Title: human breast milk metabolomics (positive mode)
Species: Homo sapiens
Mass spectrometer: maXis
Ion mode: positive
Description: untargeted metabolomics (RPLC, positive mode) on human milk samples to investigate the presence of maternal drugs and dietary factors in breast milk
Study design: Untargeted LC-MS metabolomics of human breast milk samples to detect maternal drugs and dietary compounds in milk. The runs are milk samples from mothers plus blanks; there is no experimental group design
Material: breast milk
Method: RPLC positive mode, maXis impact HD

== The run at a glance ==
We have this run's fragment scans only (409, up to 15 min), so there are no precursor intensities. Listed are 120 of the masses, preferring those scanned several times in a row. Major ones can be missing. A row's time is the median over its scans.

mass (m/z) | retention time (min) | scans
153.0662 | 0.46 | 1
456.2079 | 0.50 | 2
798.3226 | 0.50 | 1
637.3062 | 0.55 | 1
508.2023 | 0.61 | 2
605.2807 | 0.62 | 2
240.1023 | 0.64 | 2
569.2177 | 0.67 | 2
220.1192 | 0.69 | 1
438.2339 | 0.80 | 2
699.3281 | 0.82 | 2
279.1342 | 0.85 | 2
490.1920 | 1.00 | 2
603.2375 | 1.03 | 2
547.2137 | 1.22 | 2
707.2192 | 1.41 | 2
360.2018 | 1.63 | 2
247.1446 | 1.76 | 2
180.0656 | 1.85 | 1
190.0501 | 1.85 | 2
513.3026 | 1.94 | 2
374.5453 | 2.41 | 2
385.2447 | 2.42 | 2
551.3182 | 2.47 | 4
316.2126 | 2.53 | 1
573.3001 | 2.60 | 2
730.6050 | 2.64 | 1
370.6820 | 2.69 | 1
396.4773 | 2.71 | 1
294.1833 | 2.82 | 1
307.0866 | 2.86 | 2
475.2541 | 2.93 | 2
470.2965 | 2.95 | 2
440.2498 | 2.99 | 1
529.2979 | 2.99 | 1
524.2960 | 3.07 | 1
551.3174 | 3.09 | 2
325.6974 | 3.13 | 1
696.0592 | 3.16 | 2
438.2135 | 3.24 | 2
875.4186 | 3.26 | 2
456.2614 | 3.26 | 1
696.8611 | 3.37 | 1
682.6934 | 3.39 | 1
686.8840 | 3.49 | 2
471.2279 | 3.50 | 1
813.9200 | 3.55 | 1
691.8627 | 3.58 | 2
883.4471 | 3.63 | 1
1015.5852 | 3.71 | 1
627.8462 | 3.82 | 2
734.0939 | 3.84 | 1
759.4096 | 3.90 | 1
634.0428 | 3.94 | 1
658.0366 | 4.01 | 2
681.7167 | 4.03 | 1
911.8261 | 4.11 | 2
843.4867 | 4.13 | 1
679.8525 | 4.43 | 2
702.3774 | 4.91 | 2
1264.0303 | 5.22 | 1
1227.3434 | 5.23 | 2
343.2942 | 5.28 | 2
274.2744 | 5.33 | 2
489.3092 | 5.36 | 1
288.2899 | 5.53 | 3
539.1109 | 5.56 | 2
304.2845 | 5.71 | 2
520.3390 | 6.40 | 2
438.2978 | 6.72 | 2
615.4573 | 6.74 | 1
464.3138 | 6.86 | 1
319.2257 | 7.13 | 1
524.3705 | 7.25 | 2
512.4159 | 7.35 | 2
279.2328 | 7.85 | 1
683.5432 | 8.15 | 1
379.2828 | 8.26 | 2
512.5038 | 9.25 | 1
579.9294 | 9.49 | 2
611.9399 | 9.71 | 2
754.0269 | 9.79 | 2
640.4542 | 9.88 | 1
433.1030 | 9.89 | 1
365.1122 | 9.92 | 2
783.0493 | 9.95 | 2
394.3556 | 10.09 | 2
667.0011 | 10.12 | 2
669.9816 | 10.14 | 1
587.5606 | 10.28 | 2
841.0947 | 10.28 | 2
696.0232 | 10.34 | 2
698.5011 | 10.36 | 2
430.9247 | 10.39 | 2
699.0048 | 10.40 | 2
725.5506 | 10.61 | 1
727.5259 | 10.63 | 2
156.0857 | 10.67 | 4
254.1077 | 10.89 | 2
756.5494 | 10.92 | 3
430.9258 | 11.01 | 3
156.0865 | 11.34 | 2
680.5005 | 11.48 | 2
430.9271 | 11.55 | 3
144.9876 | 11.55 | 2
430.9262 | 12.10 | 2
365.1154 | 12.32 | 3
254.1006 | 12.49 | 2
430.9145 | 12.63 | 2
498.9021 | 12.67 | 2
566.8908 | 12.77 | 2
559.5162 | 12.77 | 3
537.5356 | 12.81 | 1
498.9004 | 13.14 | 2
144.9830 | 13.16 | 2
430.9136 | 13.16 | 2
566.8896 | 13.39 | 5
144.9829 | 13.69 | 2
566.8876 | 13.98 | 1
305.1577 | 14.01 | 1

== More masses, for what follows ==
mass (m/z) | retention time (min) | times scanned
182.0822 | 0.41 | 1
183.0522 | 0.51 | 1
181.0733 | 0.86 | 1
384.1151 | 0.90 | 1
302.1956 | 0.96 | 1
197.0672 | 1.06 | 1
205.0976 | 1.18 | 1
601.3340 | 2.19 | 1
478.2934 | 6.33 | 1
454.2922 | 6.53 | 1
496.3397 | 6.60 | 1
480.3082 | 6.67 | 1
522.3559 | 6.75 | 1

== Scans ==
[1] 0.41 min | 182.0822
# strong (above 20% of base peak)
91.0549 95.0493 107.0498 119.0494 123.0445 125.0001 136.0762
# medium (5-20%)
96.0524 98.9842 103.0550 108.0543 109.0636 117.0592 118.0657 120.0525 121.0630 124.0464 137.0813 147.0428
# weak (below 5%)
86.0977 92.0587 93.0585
[M+H]+ of C9H11NO3. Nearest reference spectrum Tyrosine, Oc1ccc(CC(N)C(=O)O)cc1; the fit is partial, so an isomer is as likely. (Organic acids and derivatives / Carboxylic acids and derivatives).
Peaks: 91.0549: C7H7+ (C2H5NO3 lost); 95.0493: C6H7O+ (C3H5NO2 lost); 107.0498: C7H7O+ (C2H5NO2 lost); 109.0636: C7H9O+ (C2H3NO2 lost); 119.0494: C8H7O+ (CH5NO2 lost); 123.0445: C7H7O2+ (C2H5NO lost); 136.0762: C8H10NO+ (CH2O2 lost); 147.0428: C9H7O2+ (H2O + NH3 lost)

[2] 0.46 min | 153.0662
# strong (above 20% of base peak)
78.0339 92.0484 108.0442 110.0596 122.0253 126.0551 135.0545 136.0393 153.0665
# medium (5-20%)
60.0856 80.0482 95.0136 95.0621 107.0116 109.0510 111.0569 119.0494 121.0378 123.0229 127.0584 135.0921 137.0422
Best structure, with high confidence: N1-Methyl-2-pyridone-5-carboxamide, Cn1cc(C(N)=O)ccc1=O (C7H8N2O2, [M+H]+). Class: Pyridines and derivatives.
Candidates for C7H8N2O2 [M+H]+, with the chance of each: 0.92 N1-Methyl-2-pyridone-5-carboxamide, Cn1cc(C(N)=O)ccc1=O; 0.08 other
Peaks: 78.0339: C5H4N+ (C2H5NO2 lost); 80.0482: C5H6N+ (C2H3NO2 lost); 92.0484: C6H6N+ (CH3NO2 lost); 95.0136: C5H3O2+ (C2H6N2 lost); 95.0621: C5H7N2+ (C2H2O2 lost); 108.0442: C6H6NO+ (CH3NO lost); 110.0596: C6H8NO+ (HNCO lost); 111.0569: C5H7N2O+ (C2H2O lost); 122.0253: C6H4NO2+ (CH5N lost); 126.0551: C6H8NO2+ (HCN lost); 135.0545: C7H7N2O+ (H2O lost); 136.0393: C7H6NO2+ (NH3 lost); 153.0665: C7H9N2O2+ precursor

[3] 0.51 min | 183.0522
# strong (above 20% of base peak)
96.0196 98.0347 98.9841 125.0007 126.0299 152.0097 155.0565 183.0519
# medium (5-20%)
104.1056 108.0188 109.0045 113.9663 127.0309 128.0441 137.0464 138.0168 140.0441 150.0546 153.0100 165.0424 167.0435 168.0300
[M+H]+ of C6H6N4O3; best candidate, uncertain: 1-methyluric acid, Cn1c(=O)[nH]c2[nH]c(=O)[nH]c2c1=O. Class: Imidazopyrimidines.
Candidates for C6H6N4O3 [M+H]+, with the chance of each: 0.58 1-methyluric acid, Cn1c(=O)[nH]c2[nH]c(=O)[nH]c2c1=O; 0.25 9-Methyluric acid, Cn1c(=O)[nH]c2c(=O)[nH]c(=O)[nH]c21; 0.07 2-methoxy-7,9-dihydro-1H-purine-6,8-dione, COc1nc2[nH]c(=O)[nH]c2c(=O)[nH]1; 0.10 other
Peaks: 96.0196: C3H2N3O+ (C3H5NO2 lost); 98.0347: C3H4N3O+ (C3H3NO2 lost); 108.0188: C4H2N3O+ (C2H5NO2 lost); 109.0045: C4HN2O2+ (C2H6N2O lost); 126.0299: C4H4N3O2+ (C2H3NO lost); 128.0441: C4H6N3O2+ (C2HNO lost); 137.0464: C5H5N4O+ (CH2O2 lost); 155.0565: C5H7N4O2+ (CO lost); 165.0424: C6H5N4O2+ (H2O lost); 183.0519: C6H7N4O3+ precursor

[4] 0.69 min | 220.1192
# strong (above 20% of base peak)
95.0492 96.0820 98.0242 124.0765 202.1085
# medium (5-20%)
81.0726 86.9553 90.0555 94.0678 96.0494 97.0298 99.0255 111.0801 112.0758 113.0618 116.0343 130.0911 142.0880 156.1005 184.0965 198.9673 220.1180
Likely pantothenic acid, CC(C)(CO)C(O)C(=O)NCCC(=O)O (C9H17NO5, [M+H]+). Class: Organooxygen compounds.
Candidates for C9H17NO5 [M+H]+, with the chance of each: 0.90 pantothenic acid, CC(C)(CO)C(O)C(=O)NCCC(=O)O; 0.10 other
Peaks: 90.0555: C3H8NO2+ (C6H10O3 lost); 95.0492: C6H7O+; 96.0820: C6H10N+ (C3H8O5 lost); 97.0298: C5H5O2+; 98.0242: C4H4NO2+; 111.0801: C7H11O+ (C2H7NO4 lost); 112.0758: C6H10NO+ (C3H8O4 lost); 116.0343: C4H6NO3+ (piece *C(=O)NCCC(=O)O); 124.0765: C7H10NO+; 142.0880: C7H12NO2+ (C2H6O3 lost); 184.0965: C9H14NO3+ (2 H2O lost); 202.1085: C9H16NO4+ (H2O lost); 220.1180: C9H18NO5+ precursor

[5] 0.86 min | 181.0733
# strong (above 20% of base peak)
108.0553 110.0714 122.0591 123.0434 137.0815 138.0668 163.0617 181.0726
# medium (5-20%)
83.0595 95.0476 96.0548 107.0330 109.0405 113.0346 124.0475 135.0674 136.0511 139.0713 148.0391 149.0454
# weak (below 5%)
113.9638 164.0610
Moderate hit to Theobromine, Cn1cnc2c1c(=O)[nH]c(=O)n2C; C7H8N4O2 as [M+H]+. The formula is firmer than the structure. (Organoheterocyclic compounds > Imidazopyrimidines).
Peaks: 83.0595: C4H7N2+ (C3H2N2O2 lost); 96.0548: C4H6N3+ (C3H3NO2 lost); 108.0553: C5H6N3+ (C2H3NO2 lost); 110.0714: C5H8N3+ (C2HNO2 lost); 113.0346: C4H5N2O2+ (C3H4N2 lost); 135.0674: C6H7N4+ (CH2O2 lost); 137.0815: C6H9N4+ (CO2 lost); 138.0668: C6H8N3O+ (HNCO lost); 163.0617: C7H7N4O+ (H2O lost); 181.0726: C7H9N4O2+ precursor

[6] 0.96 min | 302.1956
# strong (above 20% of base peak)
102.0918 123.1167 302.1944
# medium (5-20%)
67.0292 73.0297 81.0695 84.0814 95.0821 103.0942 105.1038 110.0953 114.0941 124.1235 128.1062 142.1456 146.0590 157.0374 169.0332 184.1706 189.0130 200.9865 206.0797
[M+H]+ of C15H27NO5; best candidate, uncertain: CC1(C)CC(OC(=O)CCC(=O)O)CC(C)(C)N1CCO. A better scan would help confirm this.
Candidates for C15H27NO5 [M+H]+, with the chance of each: 0.59 CC1(C)CC(OC(=O)CCC(=O)O)CC(C)(C)N1CCO; 0.04 CC1(C)CC(O)CC(C)(C)N1CCOC(=O)CCC(=O)O; 0.03 CCON1C(C)(C)CC(OC(=O)CCC(=O)O)CC1(C)C; 0.03 CC(O)N1C(C)(C)CC(OC(=O)CCC(=O)O)CC1(C)C; 0.31 other
Peaks: 73.0297: C3H5O2+; 81.0695: C6H9+; 84.0814: C5H10N+; 102.0918: C5H12NO+; 110.0953: C7H12N+ (C8H16O5 lost); 123.1167: C9H15+ (C6H13NO5 lost); 128.1062: C7H14NO+ (C8H14O4 lost); 146.0590: C9H8NO+; 184.1706: C11H22NO+ (C4H6O4 lost); 302.1944: C15H28NO5+ precursor

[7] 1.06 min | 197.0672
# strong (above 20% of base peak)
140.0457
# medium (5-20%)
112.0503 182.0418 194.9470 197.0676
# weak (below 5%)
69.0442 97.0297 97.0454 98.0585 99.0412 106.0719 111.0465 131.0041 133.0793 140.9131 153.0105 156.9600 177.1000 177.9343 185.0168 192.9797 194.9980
[M+H]+ of C7H8N4O3; best candidate, uncertain: 1,7-dimethyluric acid, Cn1c(=O)[nH]c2[nH]c(=O)n(C)c2c1=O. Class: Imidazopyrimidines.
Candidates for C7H8N4O3 [M+H]+, with the chance of each: 0.58 1,7-dimethyluric acid, Cn1c(=O)[nH]c2[nH]c(=O)n(C)c2c1=O; 0.23 1,9-dimethyluric acid, Cn1c(=O)[nH]c2c([nH]c(=O)n2C)c1=O; 0.19 other
Peaks: 69.0442: C3H5N2+ (C4H4N2O3 lost); 112.0503: C4H6N3O+ (C3H3NO2 lost); 140.0457: C5H6N3O2+ (C2H3NO lost); 197.0676: C7H9N4O3+ precursor

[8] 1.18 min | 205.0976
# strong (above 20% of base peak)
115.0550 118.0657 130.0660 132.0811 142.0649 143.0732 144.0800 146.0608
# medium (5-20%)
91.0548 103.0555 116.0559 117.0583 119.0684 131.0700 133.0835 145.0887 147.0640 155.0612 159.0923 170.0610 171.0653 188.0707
Level 2: Tryptophan | C11H12N2O2 | [M+H]+ | OC(=O)C(N)Cc1c[nH]c2ccccc12. Belongs to Organoheterocyclic compounds > Indoles and derivatives.
Peaks: 91.0548: C7H7+ (C4H6N2O2 lost); 115.0550: C9H7+ (C2H6N2O2 lost); 118.0657: C8H8N+ (piece *c1c[nH]c2ccccc12); 130.0660: C9H8N+ indolylmethyl (quinolinium); 132.0811: C9H10N+ (piece *Cc1c[nH]c2ccccc12); 142.0649: C10H8N+ (CH5NO2 lost); 144.0800: C10H10N+ (CH3NO2 lost); 146.0608: C9H8NO+ (C2H5NO lost); 159.0923: C10H11N2+ tryptophan immonium; 170.0610: C11H8NO+ (H2O + NH3 lost); 188.0707: C11H10NO2+ (NH3 lost)

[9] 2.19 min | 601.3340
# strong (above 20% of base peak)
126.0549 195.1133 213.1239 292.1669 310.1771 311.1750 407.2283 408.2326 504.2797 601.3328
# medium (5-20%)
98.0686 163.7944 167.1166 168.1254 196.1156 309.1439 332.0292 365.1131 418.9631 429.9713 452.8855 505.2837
[M+H]+ of C30H44N6O7; a weak lead is O=C(O)C1CCCN1C(=O)C1CCCN1C(=O)C1CCCN1C(=O)C1CCCN1C(=O)C1CCCN1C(=O)C1CCCN1 or something close to it.
Peaks: 126.0549: C6H8NO2+; 168.1254: C7H14N5+; 195.1133: C10H15N2O2+; 213.1239: C10H17N2O3+; 292.1669: C15H22N3O3+; 310.1771: C15H24N3O4+; 365.1131: C15H17N4O7+; 504.2797: C25H38N5O6+ (C5H7NO lost); 601.3328: C30H45N6O7+ precursor

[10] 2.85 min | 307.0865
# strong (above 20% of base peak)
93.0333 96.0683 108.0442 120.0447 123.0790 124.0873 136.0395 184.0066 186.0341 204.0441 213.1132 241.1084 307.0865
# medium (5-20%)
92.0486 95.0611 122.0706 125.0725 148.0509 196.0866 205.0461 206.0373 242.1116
Likely Cc1cc(C)nc(NS(=O)(=O)c2ccc(NC=O)cc2)n1 (C13H14N4O3S, [M+H]+). Class: Benzene and substituted derivatives.
Candidates for C13H14N4O3S [M+H]+, with the chance of each: 0.71 Cc1cc(C)nc(NS(=O)(=O)c2ccc(NC=O)cc2)n1; 0.29 other
Peaks: 92.0486: C6H6N+; 93.0333: C6H5O+; 95.0611: C5H7N2+; 108.0442: C6H6NO+ (C7H9N3O2S lost); 120.0447: C7H6NO+ (piece *c1ccc(NC=O)cc1); 122.0706: C6H8N3+ (piece *Nc1nc(C)cc(C)n1); 124.0873: C6H10N3+ (piece *Nc1nc(C)cc(C)n1); 125.0725: C6H9N2O+ (C7H6N2O2S lost); 136.0395: C7H6NO2+ (C6H9N3OS lost); 148.0509: C7H6N3O+ (C6H9NO2S lost); 184.0066: C7H6NO3S+ (piece *S(=O)(=O)c1ccc(NC=O)cc1); 186.0341: C6H8N3O2S+ (piece *S(=O)(=O)Nc1nc(C)cc(C)n1); 196.0866: C12H10N3+ (CH5NO3S lost); 204.0441: C6H10N3O3S+ (C7H5N lost); 213.1132: C12H13N4+ (CH2O3S lost); 241.1084: C13H13N4O+ (H2O2S lost); 307.0865: C13H15N4O3S+ precursor

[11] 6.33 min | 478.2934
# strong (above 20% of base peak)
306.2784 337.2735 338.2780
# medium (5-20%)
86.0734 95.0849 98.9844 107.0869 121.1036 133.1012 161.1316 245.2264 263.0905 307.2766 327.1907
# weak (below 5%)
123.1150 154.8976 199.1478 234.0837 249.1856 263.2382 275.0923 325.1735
Fragments are those of a lysophosphatidylethanolamine. Mass fits LPE 18:2, C23H44NO7P, as [M+H]+.
Peaks: 95.0849: C7H11+; 98.9844: H4O4P+; 107.0869: C8H11+; 133.1012: C10H13+; 161.1316: C12H17+; 199.1478: C15H19+; 245.2264: C18H29+; 249.1856: C16H25O2+; 263.2382: C18H31O+; 306.2784: C20H36NO+ (C3H9O6P lost); 327.1907: C14H32O6P+ (C9H13NO lost); 337.2735: C21H37O3+ (C2H8NO4P lost)

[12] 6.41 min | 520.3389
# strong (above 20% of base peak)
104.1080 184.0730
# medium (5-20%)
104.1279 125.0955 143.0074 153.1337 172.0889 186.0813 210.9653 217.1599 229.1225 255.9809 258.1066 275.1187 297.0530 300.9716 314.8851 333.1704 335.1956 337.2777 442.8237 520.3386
Lipid: LPC 18:2 (C26H50NO7P, [M+H]+).
Peaks: 104.1080: C5H14NO+; 125.0955: C8H13O+; 184.0730: C5H15NO4P+; 217.1599: C15H21O+; 520.3386: C26H51NO7P+ precursor

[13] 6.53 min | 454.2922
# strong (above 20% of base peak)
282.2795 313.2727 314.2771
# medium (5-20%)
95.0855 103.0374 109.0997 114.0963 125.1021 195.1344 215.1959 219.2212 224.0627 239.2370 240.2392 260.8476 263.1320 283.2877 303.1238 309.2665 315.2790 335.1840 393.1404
Fragments are those of a lysophosphatidylethanolamine. Mass fits LPE 16:0, C21H44NO7P, as [M+H]+.
Peaks: 95.0855: C7H11+; 239.2370: C16H31O+; 282.2795: C18H36NO+ (C3H9O6P lost); 313.2727: C19H37O3+ (C2H8NO4P lost)

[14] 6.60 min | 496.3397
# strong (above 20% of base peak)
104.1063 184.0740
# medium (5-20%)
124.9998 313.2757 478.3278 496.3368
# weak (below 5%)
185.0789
LPC 16:0, C24H50NO7P, [M+H]+; lysophosphatidylcholine by its class-specific fragments.
Peaks: 104.1063: C5H14NO+; 124.9998: C2H6O4P+; 184.0740: C5H15NO4P+; 313.2757: C19H37O3+ (C5H14NO4P lost); 478.3278: C24H49NO6P+ (H2O lost); 496.3368: C24H51NO7P+ precursor

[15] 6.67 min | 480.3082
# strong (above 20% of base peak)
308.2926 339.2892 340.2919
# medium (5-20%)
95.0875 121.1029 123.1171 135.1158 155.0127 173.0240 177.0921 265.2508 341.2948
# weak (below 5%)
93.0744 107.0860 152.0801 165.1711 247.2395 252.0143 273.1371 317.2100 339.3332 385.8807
Fragments are those of a lysophosphatidylethanolamine. Mass fits LPE 18:1, C23H46NO7P, as [M+H]+.
Peaks: 107.0860: C8H11+; 121.1029: C9H13+; 123.1171: C9H15+; 135.1158: C10H15+; 177.0921: C11H13O2+; 265.2508: C18H33O+; 308.2926: C20H38NO+ (C3H9O6P lost); 339.2892: C21H39O3+ (C2H8NO4P lost)

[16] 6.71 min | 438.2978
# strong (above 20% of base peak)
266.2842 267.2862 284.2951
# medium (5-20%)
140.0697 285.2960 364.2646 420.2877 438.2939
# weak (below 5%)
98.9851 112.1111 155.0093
[M+H]+ of C21H44NO6P. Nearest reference: LPE O-16:1; the fit is partial. Belongs to ether lysophosphatidylethanolamine.
Peaks: 98.9851: H4O4P+; 155.0093: C3H8O5P+; 266.2842: C18H36N+ (C3H9O6P lost); 284.2951: C18H38NO+ (C3H7O5P lost); 420.2877: C21H43NO5P+ (H2O lost); 438.2939: C21H45NO6P+ precursor

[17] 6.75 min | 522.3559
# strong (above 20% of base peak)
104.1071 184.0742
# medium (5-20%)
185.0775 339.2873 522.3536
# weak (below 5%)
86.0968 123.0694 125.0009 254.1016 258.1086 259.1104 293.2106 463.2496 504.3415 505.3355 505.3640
Lipid: LPC 18:1 (C26H52NO7P, [M+H]+).
Peaks: 86.0968: C5H12N+; 104.1071: C5H14NO+; 125.0009: C2H6O4P+; 184.0742: C5H15NO4P+; 339.2873: C21H39O3+ (C5H14NO4P lost); 522.3536: C26H53NO7P+ precursor

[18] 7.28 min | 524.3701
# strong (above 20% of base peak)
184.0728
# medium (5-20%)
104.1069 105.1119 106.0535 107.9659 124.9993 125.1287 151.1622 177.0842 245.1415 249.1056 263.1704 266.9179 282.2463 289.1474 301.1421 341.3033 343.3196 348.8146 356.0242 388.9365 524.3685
Level 3: LPC 18:0 | C26H54NO7P | [M+H]+.
Peaks: 104.1069: C5H14NO+; 124.9993: C2H6O4P+; 184.0728: C5H15NO4P+; 282.2463: C17H32NO2+; 301.1421: C11H26O7P+; 341.3033: C21H41O3+ (C5H14NO4P lost); 343.3196: C21H43O3+ (C5H12NO4P lost); 524.3685: C26H55NO7P+ precursor

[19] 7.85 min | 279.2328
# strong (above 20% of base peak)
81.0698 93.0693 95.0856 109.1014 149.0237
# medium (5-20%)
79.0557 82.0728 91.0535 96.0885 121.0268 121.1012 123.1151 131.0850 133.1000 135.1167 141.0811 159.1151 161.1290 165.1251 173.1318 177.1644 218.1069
A weak lead: FA 18:3, C18H30O2, [M+H]+.
Peaks: 79.0557: C6H7+; 81.0698: C6H9+ (C12H22O2 lost); 91.0535: C7H7+ (C11H24O2 lost); 93.0693: C7H9+ (C11H22O2 lost); 95.0856: C7H11+ (C11H20O2 lost); 109.1014: C8H13+ (C10H18O2 lost); 121.1012: C9H13+ (C9H18O2 lost); 131.0850: C10H11+; 133.1000: C10H13+ (C8H18O2 lost); 135.1167: C10H15+ (C8H16O2 lost); 177.1644: C13H21+ (C5H10O2 lost)

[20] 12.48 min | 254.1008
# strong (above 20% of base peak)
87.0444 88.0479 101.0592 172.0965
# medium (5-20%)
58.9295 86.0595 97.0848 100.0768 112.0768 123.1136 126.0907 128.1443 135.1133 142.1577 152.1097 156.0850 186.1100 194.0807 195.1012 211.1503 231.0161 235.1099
[M+Na]+ of C10H17NO5; best candidate, uncertain: 2-[acetyl(2-acetyloxyethyl)amino]ethyl acetate, CC(=O)OCCN(CCOC(C)=O)C(C)=O. A better scan would help confirm this.
Candidates for C10H17NO5 [M+Na]+, with the chance of each: 0.59 2-[acetyl(2-acetyloxyethyl)amino]ethyl acetate, CC(=O)OCCN(CCOC(C)=O)C(C)=O; 0.41 other
Peaks: 86.0595: C4H8NO+ (C6H9NaO4 lost); 87.0444: C4H7O2+ (C6H10NNaO3 lost); 100.0768: C5H10NO+ (C5H7NaO4 lost); 101.0592: C5H9O2+ (C5H8NNaO3 lost); 112.0768: C6H10NO+ (C4H7NaO4 lost); 195.1012: C9H16NaO3+ (CHNO2 lost)

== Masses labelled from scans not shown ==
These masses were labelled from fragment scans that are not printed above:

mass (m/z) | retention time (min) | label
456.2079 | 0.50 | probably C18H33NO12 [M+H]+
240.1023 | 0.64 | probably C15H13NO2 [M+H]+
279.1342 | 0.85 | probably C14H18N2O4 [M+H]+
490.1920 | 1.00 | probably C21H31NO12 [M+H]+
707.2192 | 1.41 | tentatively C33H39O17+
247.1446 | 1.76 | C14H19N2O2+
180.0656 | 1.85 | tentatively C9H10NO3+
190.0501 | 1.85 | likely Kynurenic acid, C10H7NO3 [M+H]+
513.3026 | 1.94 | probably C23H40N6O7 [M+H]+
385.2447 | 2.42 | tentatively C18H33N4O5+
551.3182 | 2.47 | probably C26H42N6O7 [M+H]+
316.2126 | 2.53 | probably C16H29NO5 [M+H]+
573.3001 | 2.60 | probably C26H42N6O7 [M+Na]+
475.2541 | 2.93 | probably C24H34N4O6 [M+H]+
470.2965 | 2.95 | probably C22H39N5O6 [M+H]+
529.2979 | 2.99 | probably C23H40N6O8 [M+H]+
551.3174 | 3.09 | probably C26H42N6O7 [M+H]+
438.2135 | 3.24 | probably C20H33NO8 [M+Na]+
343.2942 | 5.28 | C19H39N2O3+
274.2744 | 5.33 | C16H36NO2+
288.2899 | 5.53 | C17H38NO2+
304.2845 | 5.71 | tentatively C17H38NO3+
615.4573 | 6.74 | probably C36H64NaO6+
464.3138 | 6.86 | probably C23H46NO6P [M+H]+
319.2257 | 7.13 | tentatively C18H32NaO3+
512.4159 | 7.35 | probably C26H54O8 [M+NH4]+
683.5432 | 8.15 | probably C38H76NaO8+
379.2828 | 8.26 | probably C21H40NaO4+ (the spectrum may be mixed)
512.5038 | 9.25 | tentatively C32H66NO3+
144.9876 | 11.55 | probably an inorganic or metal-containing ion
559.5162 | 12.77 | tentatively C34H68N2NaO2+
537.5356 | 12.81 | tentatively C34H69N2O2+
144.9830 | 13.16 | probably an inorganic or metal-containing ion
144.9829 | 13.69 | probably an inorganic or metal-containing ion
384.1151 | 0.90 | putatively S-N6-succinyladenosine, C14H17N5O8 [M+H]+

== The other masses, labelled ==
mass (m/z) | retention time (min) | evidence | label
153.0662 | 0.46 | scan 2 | N1-Methyl-2-pyridone-5-carboxamide, C7H8N2O2 [M+H]+
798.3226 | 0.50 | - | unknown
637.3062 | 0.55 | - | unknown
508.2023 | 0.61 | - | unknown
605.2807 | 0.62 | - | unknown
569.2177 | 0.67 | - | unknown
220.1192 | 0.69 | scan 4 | likely pantothenic acid, C9H17NO5 [M+H]+
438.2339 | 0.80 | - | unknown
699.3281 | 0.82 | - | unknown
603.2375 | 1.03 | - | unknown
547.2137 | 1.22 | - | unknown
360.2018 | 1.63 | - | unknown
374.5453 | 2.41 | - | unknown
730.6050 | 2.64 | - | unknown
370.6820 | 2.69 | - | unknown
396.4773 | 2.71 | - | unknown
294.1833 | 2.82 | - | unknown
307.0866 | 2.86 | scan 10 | likely Cc1cc(C)nc(NS(=O)(=O)c2ccc(NC=O)cc2)n1, C13H14N4O3S [M+H]+
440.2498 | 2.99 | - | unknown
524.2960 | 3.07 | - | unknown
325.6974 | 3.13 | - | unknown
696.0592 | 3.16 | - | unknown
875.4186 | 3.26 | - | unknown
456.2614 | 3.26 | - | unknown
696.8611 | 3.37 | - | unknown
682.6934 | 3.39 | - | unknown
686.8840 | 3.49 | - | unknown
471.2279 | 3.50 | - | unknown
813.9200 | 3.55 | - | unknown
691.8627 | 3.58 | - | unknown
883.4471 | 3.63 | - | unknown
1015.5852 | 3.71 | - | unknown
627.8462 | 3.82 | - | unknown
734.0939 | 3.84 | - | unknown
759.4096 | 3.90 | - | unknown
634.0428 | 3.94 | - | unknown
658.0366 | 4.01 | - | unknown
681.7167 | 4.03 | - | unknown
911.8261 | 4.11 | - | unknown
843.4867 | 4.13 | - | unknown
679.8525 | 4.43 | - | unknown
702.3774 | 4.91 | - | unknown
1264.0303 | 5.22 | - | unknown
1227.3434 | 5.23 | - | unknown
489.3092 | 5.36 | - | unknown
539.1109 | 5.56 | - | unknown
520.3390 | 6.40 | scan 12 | LPC 18:2, C26H50NO7P [M+H]+
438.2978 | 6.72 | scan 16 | tentatively LPE O-16:1 or an isomer, C21H44NO6P [M+H]+
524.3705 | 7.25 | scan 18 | LPC 18:0, C26H54NO7P [M+H]+
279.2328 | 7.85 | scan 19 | tentatively FA 18:3, C18H30O2 [M+H]+
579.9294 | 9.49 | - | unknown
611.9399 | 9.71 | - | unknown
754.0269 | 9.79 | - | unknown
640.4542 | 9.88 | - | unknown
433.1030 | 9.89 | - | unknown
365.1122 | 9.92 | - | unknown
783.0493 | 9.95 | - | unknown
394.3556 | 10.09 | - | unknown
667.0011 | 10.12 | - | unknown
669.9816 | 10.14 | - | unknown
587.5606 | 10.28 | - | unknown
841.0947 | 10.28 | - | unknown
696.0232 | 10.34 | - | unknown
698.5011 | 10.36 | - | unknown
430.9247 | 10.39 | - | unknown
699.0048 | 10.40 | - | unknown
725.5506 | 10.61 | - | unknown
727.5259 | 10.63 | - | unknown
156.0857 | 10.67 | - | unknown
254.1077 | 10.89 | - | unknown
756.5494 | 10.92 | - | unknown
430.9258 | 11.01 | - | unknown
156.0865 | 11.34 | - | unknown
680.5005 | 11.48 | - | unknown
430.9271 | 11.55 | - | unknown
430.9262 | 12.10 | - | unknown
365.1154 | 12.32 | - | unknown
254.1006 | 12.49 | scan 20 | tentatively 2-[acetyl(2-acetyloxyethyl)amino]ethyl acetate, C10H17NO5 [M+Na]+, usually a lab contaminant
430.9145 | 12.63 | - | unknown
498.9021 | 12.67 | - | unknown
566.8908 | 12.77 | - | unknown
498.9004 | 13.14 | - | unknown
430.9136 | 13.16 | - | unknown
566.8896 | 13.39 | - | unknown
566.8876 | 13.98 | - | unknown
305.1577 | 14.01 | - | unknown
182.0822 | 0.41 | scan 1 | tentatively Tyrosine or an isomer, C9H11NO3 [M+H]+
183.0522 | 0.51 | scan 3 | tentatively 1-methyluric acid, C6H6N4O3 [M+H]+
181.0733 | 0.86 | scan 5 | tentatively Theobromine or an isomer, C7H8N4O2 [M+H]+
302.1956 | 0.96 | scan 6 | tentatively CC1(C)CC(OC(=O)CCC(=O)O)CC(C)(C)N1CCO, C15H27NO5 [M+H]+, usually a lab contaminant
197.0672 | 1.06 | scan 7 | tentatively 1,7-dimethyluric acid, C7H8N4O3 [M+H]+
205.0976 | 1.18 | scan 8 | putatively Tryptophan, C11H12N2O2 [M+H]+
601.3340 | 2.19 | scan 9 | tentatively O=C(O)C1CCCN1C(=O)C1CCCN1C(=O)C1CCCN1C(=O)C1CCCN1C(=O)C1CCCN1C(=O)C1CCCN1 or an isomer, C30H44N6O7 [M+H]+, usually a lab contaminant
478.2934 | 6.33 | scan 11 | LPE 18:2, C23H44NO7P [M+H]+
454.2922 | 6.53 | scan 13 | LPE 16:0, C21H44NO7P [M+H]+
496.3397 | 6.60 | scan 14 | LPC 16:0, C24H50NO7P [M+H]+
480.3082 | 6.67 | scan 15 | LPE 18:1, C23H46NO7P [M+H]+
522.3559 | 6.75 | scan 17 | LPC 18:1, C26H52NO7P [M+H]+

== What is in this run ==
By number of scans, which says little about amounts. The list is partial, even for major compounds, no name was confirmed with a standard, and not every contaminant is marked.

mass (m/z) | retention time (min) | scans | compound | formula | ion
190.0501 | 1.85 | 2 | likely Kynurenic acid | C10H7NO3 | [M+H]+
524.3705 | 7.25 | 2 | LPC 18:0 | C26H54NO7P | [M+H]+
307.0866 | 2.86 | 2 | likely Cc1cc(C)nc(NS(=O)(=O)c2ccc(NC=O)cc2)n1 | C13H14N4O3S | [M+H]+
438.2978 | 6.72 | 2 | tentatively LPE O-16:1 or an isomer | C21H44NO6P | [M+H]+
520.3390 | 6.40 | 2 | LPC 18:2 | C26H50NO7P | [M+H]+
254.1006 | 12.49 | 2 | tentatively 2-[acetyl(2-acetyloxyethyl)amino]ethyl acetate, usually a lab contaminant | C10H17NO5 | [M+Na]+
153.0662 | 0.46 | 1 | N1-Methyl-2-pyridone-5-carboxamide | C7H8N2O2 | [M+H]+
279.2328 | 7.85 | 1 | tentatively FA 18:3 | C18H30O2 | [M+H]+
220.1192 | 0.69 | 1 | likely pantothenic acid | C9H17NO5 | [M+H]+
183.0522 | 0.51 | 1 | tentatively 1-methyluric acid | C6H6N4O3 | [M+H]+
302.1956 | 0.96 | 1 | tentatively CC1(C)CC(OC(=O)CCC(=O)O)CC(C)(C)N1CCO, usually a lab contaminant | C15H27NO5 | [M+H]+
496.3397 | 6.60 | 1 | LPC 16:0 | C24H50NO7P | [M+H]+
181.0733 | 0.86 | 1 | tentatively Theobromine or an isomer | C7H8N4O2 | [M+H]+
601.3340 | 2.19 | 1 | tentatively O=C(O)C1CCCN1C(=O)C1CCCN1C(=O)C1CCCN1C(=O)C1CCCN1C(=O)C1CCCN1C(=O)C1CCCN1 or an isomer, usually a lab contaminant | C30H44N6O7 | [M+H]+
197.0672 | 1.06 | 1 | tentatively 1,7-dimethyluric acid | C7H8N4O3 | [M+H]+
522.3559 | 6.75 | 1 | LPC 18:1 | C26H52NO7P | [M+H]+
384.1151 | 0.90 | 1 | putatively S-N6-succinyladenosine | C14H17N5O8 | [M+H]+
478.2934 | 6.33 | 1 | LPE 18:2 | C23H44NO7P | [M+H]+
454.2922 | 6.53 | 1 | LPE 16:0 | C21H44NO7P | [M+H]+
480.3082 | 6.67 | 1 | LPE 18:1 | C23H46NO7P | [M+H]+
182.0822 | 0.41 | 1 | tentatively Tyrosine or an isomer | C9H11NO3 | [M+H]+
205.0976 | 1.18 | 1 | putatively Tryptophan | C11H12N2O2 | [M+H]+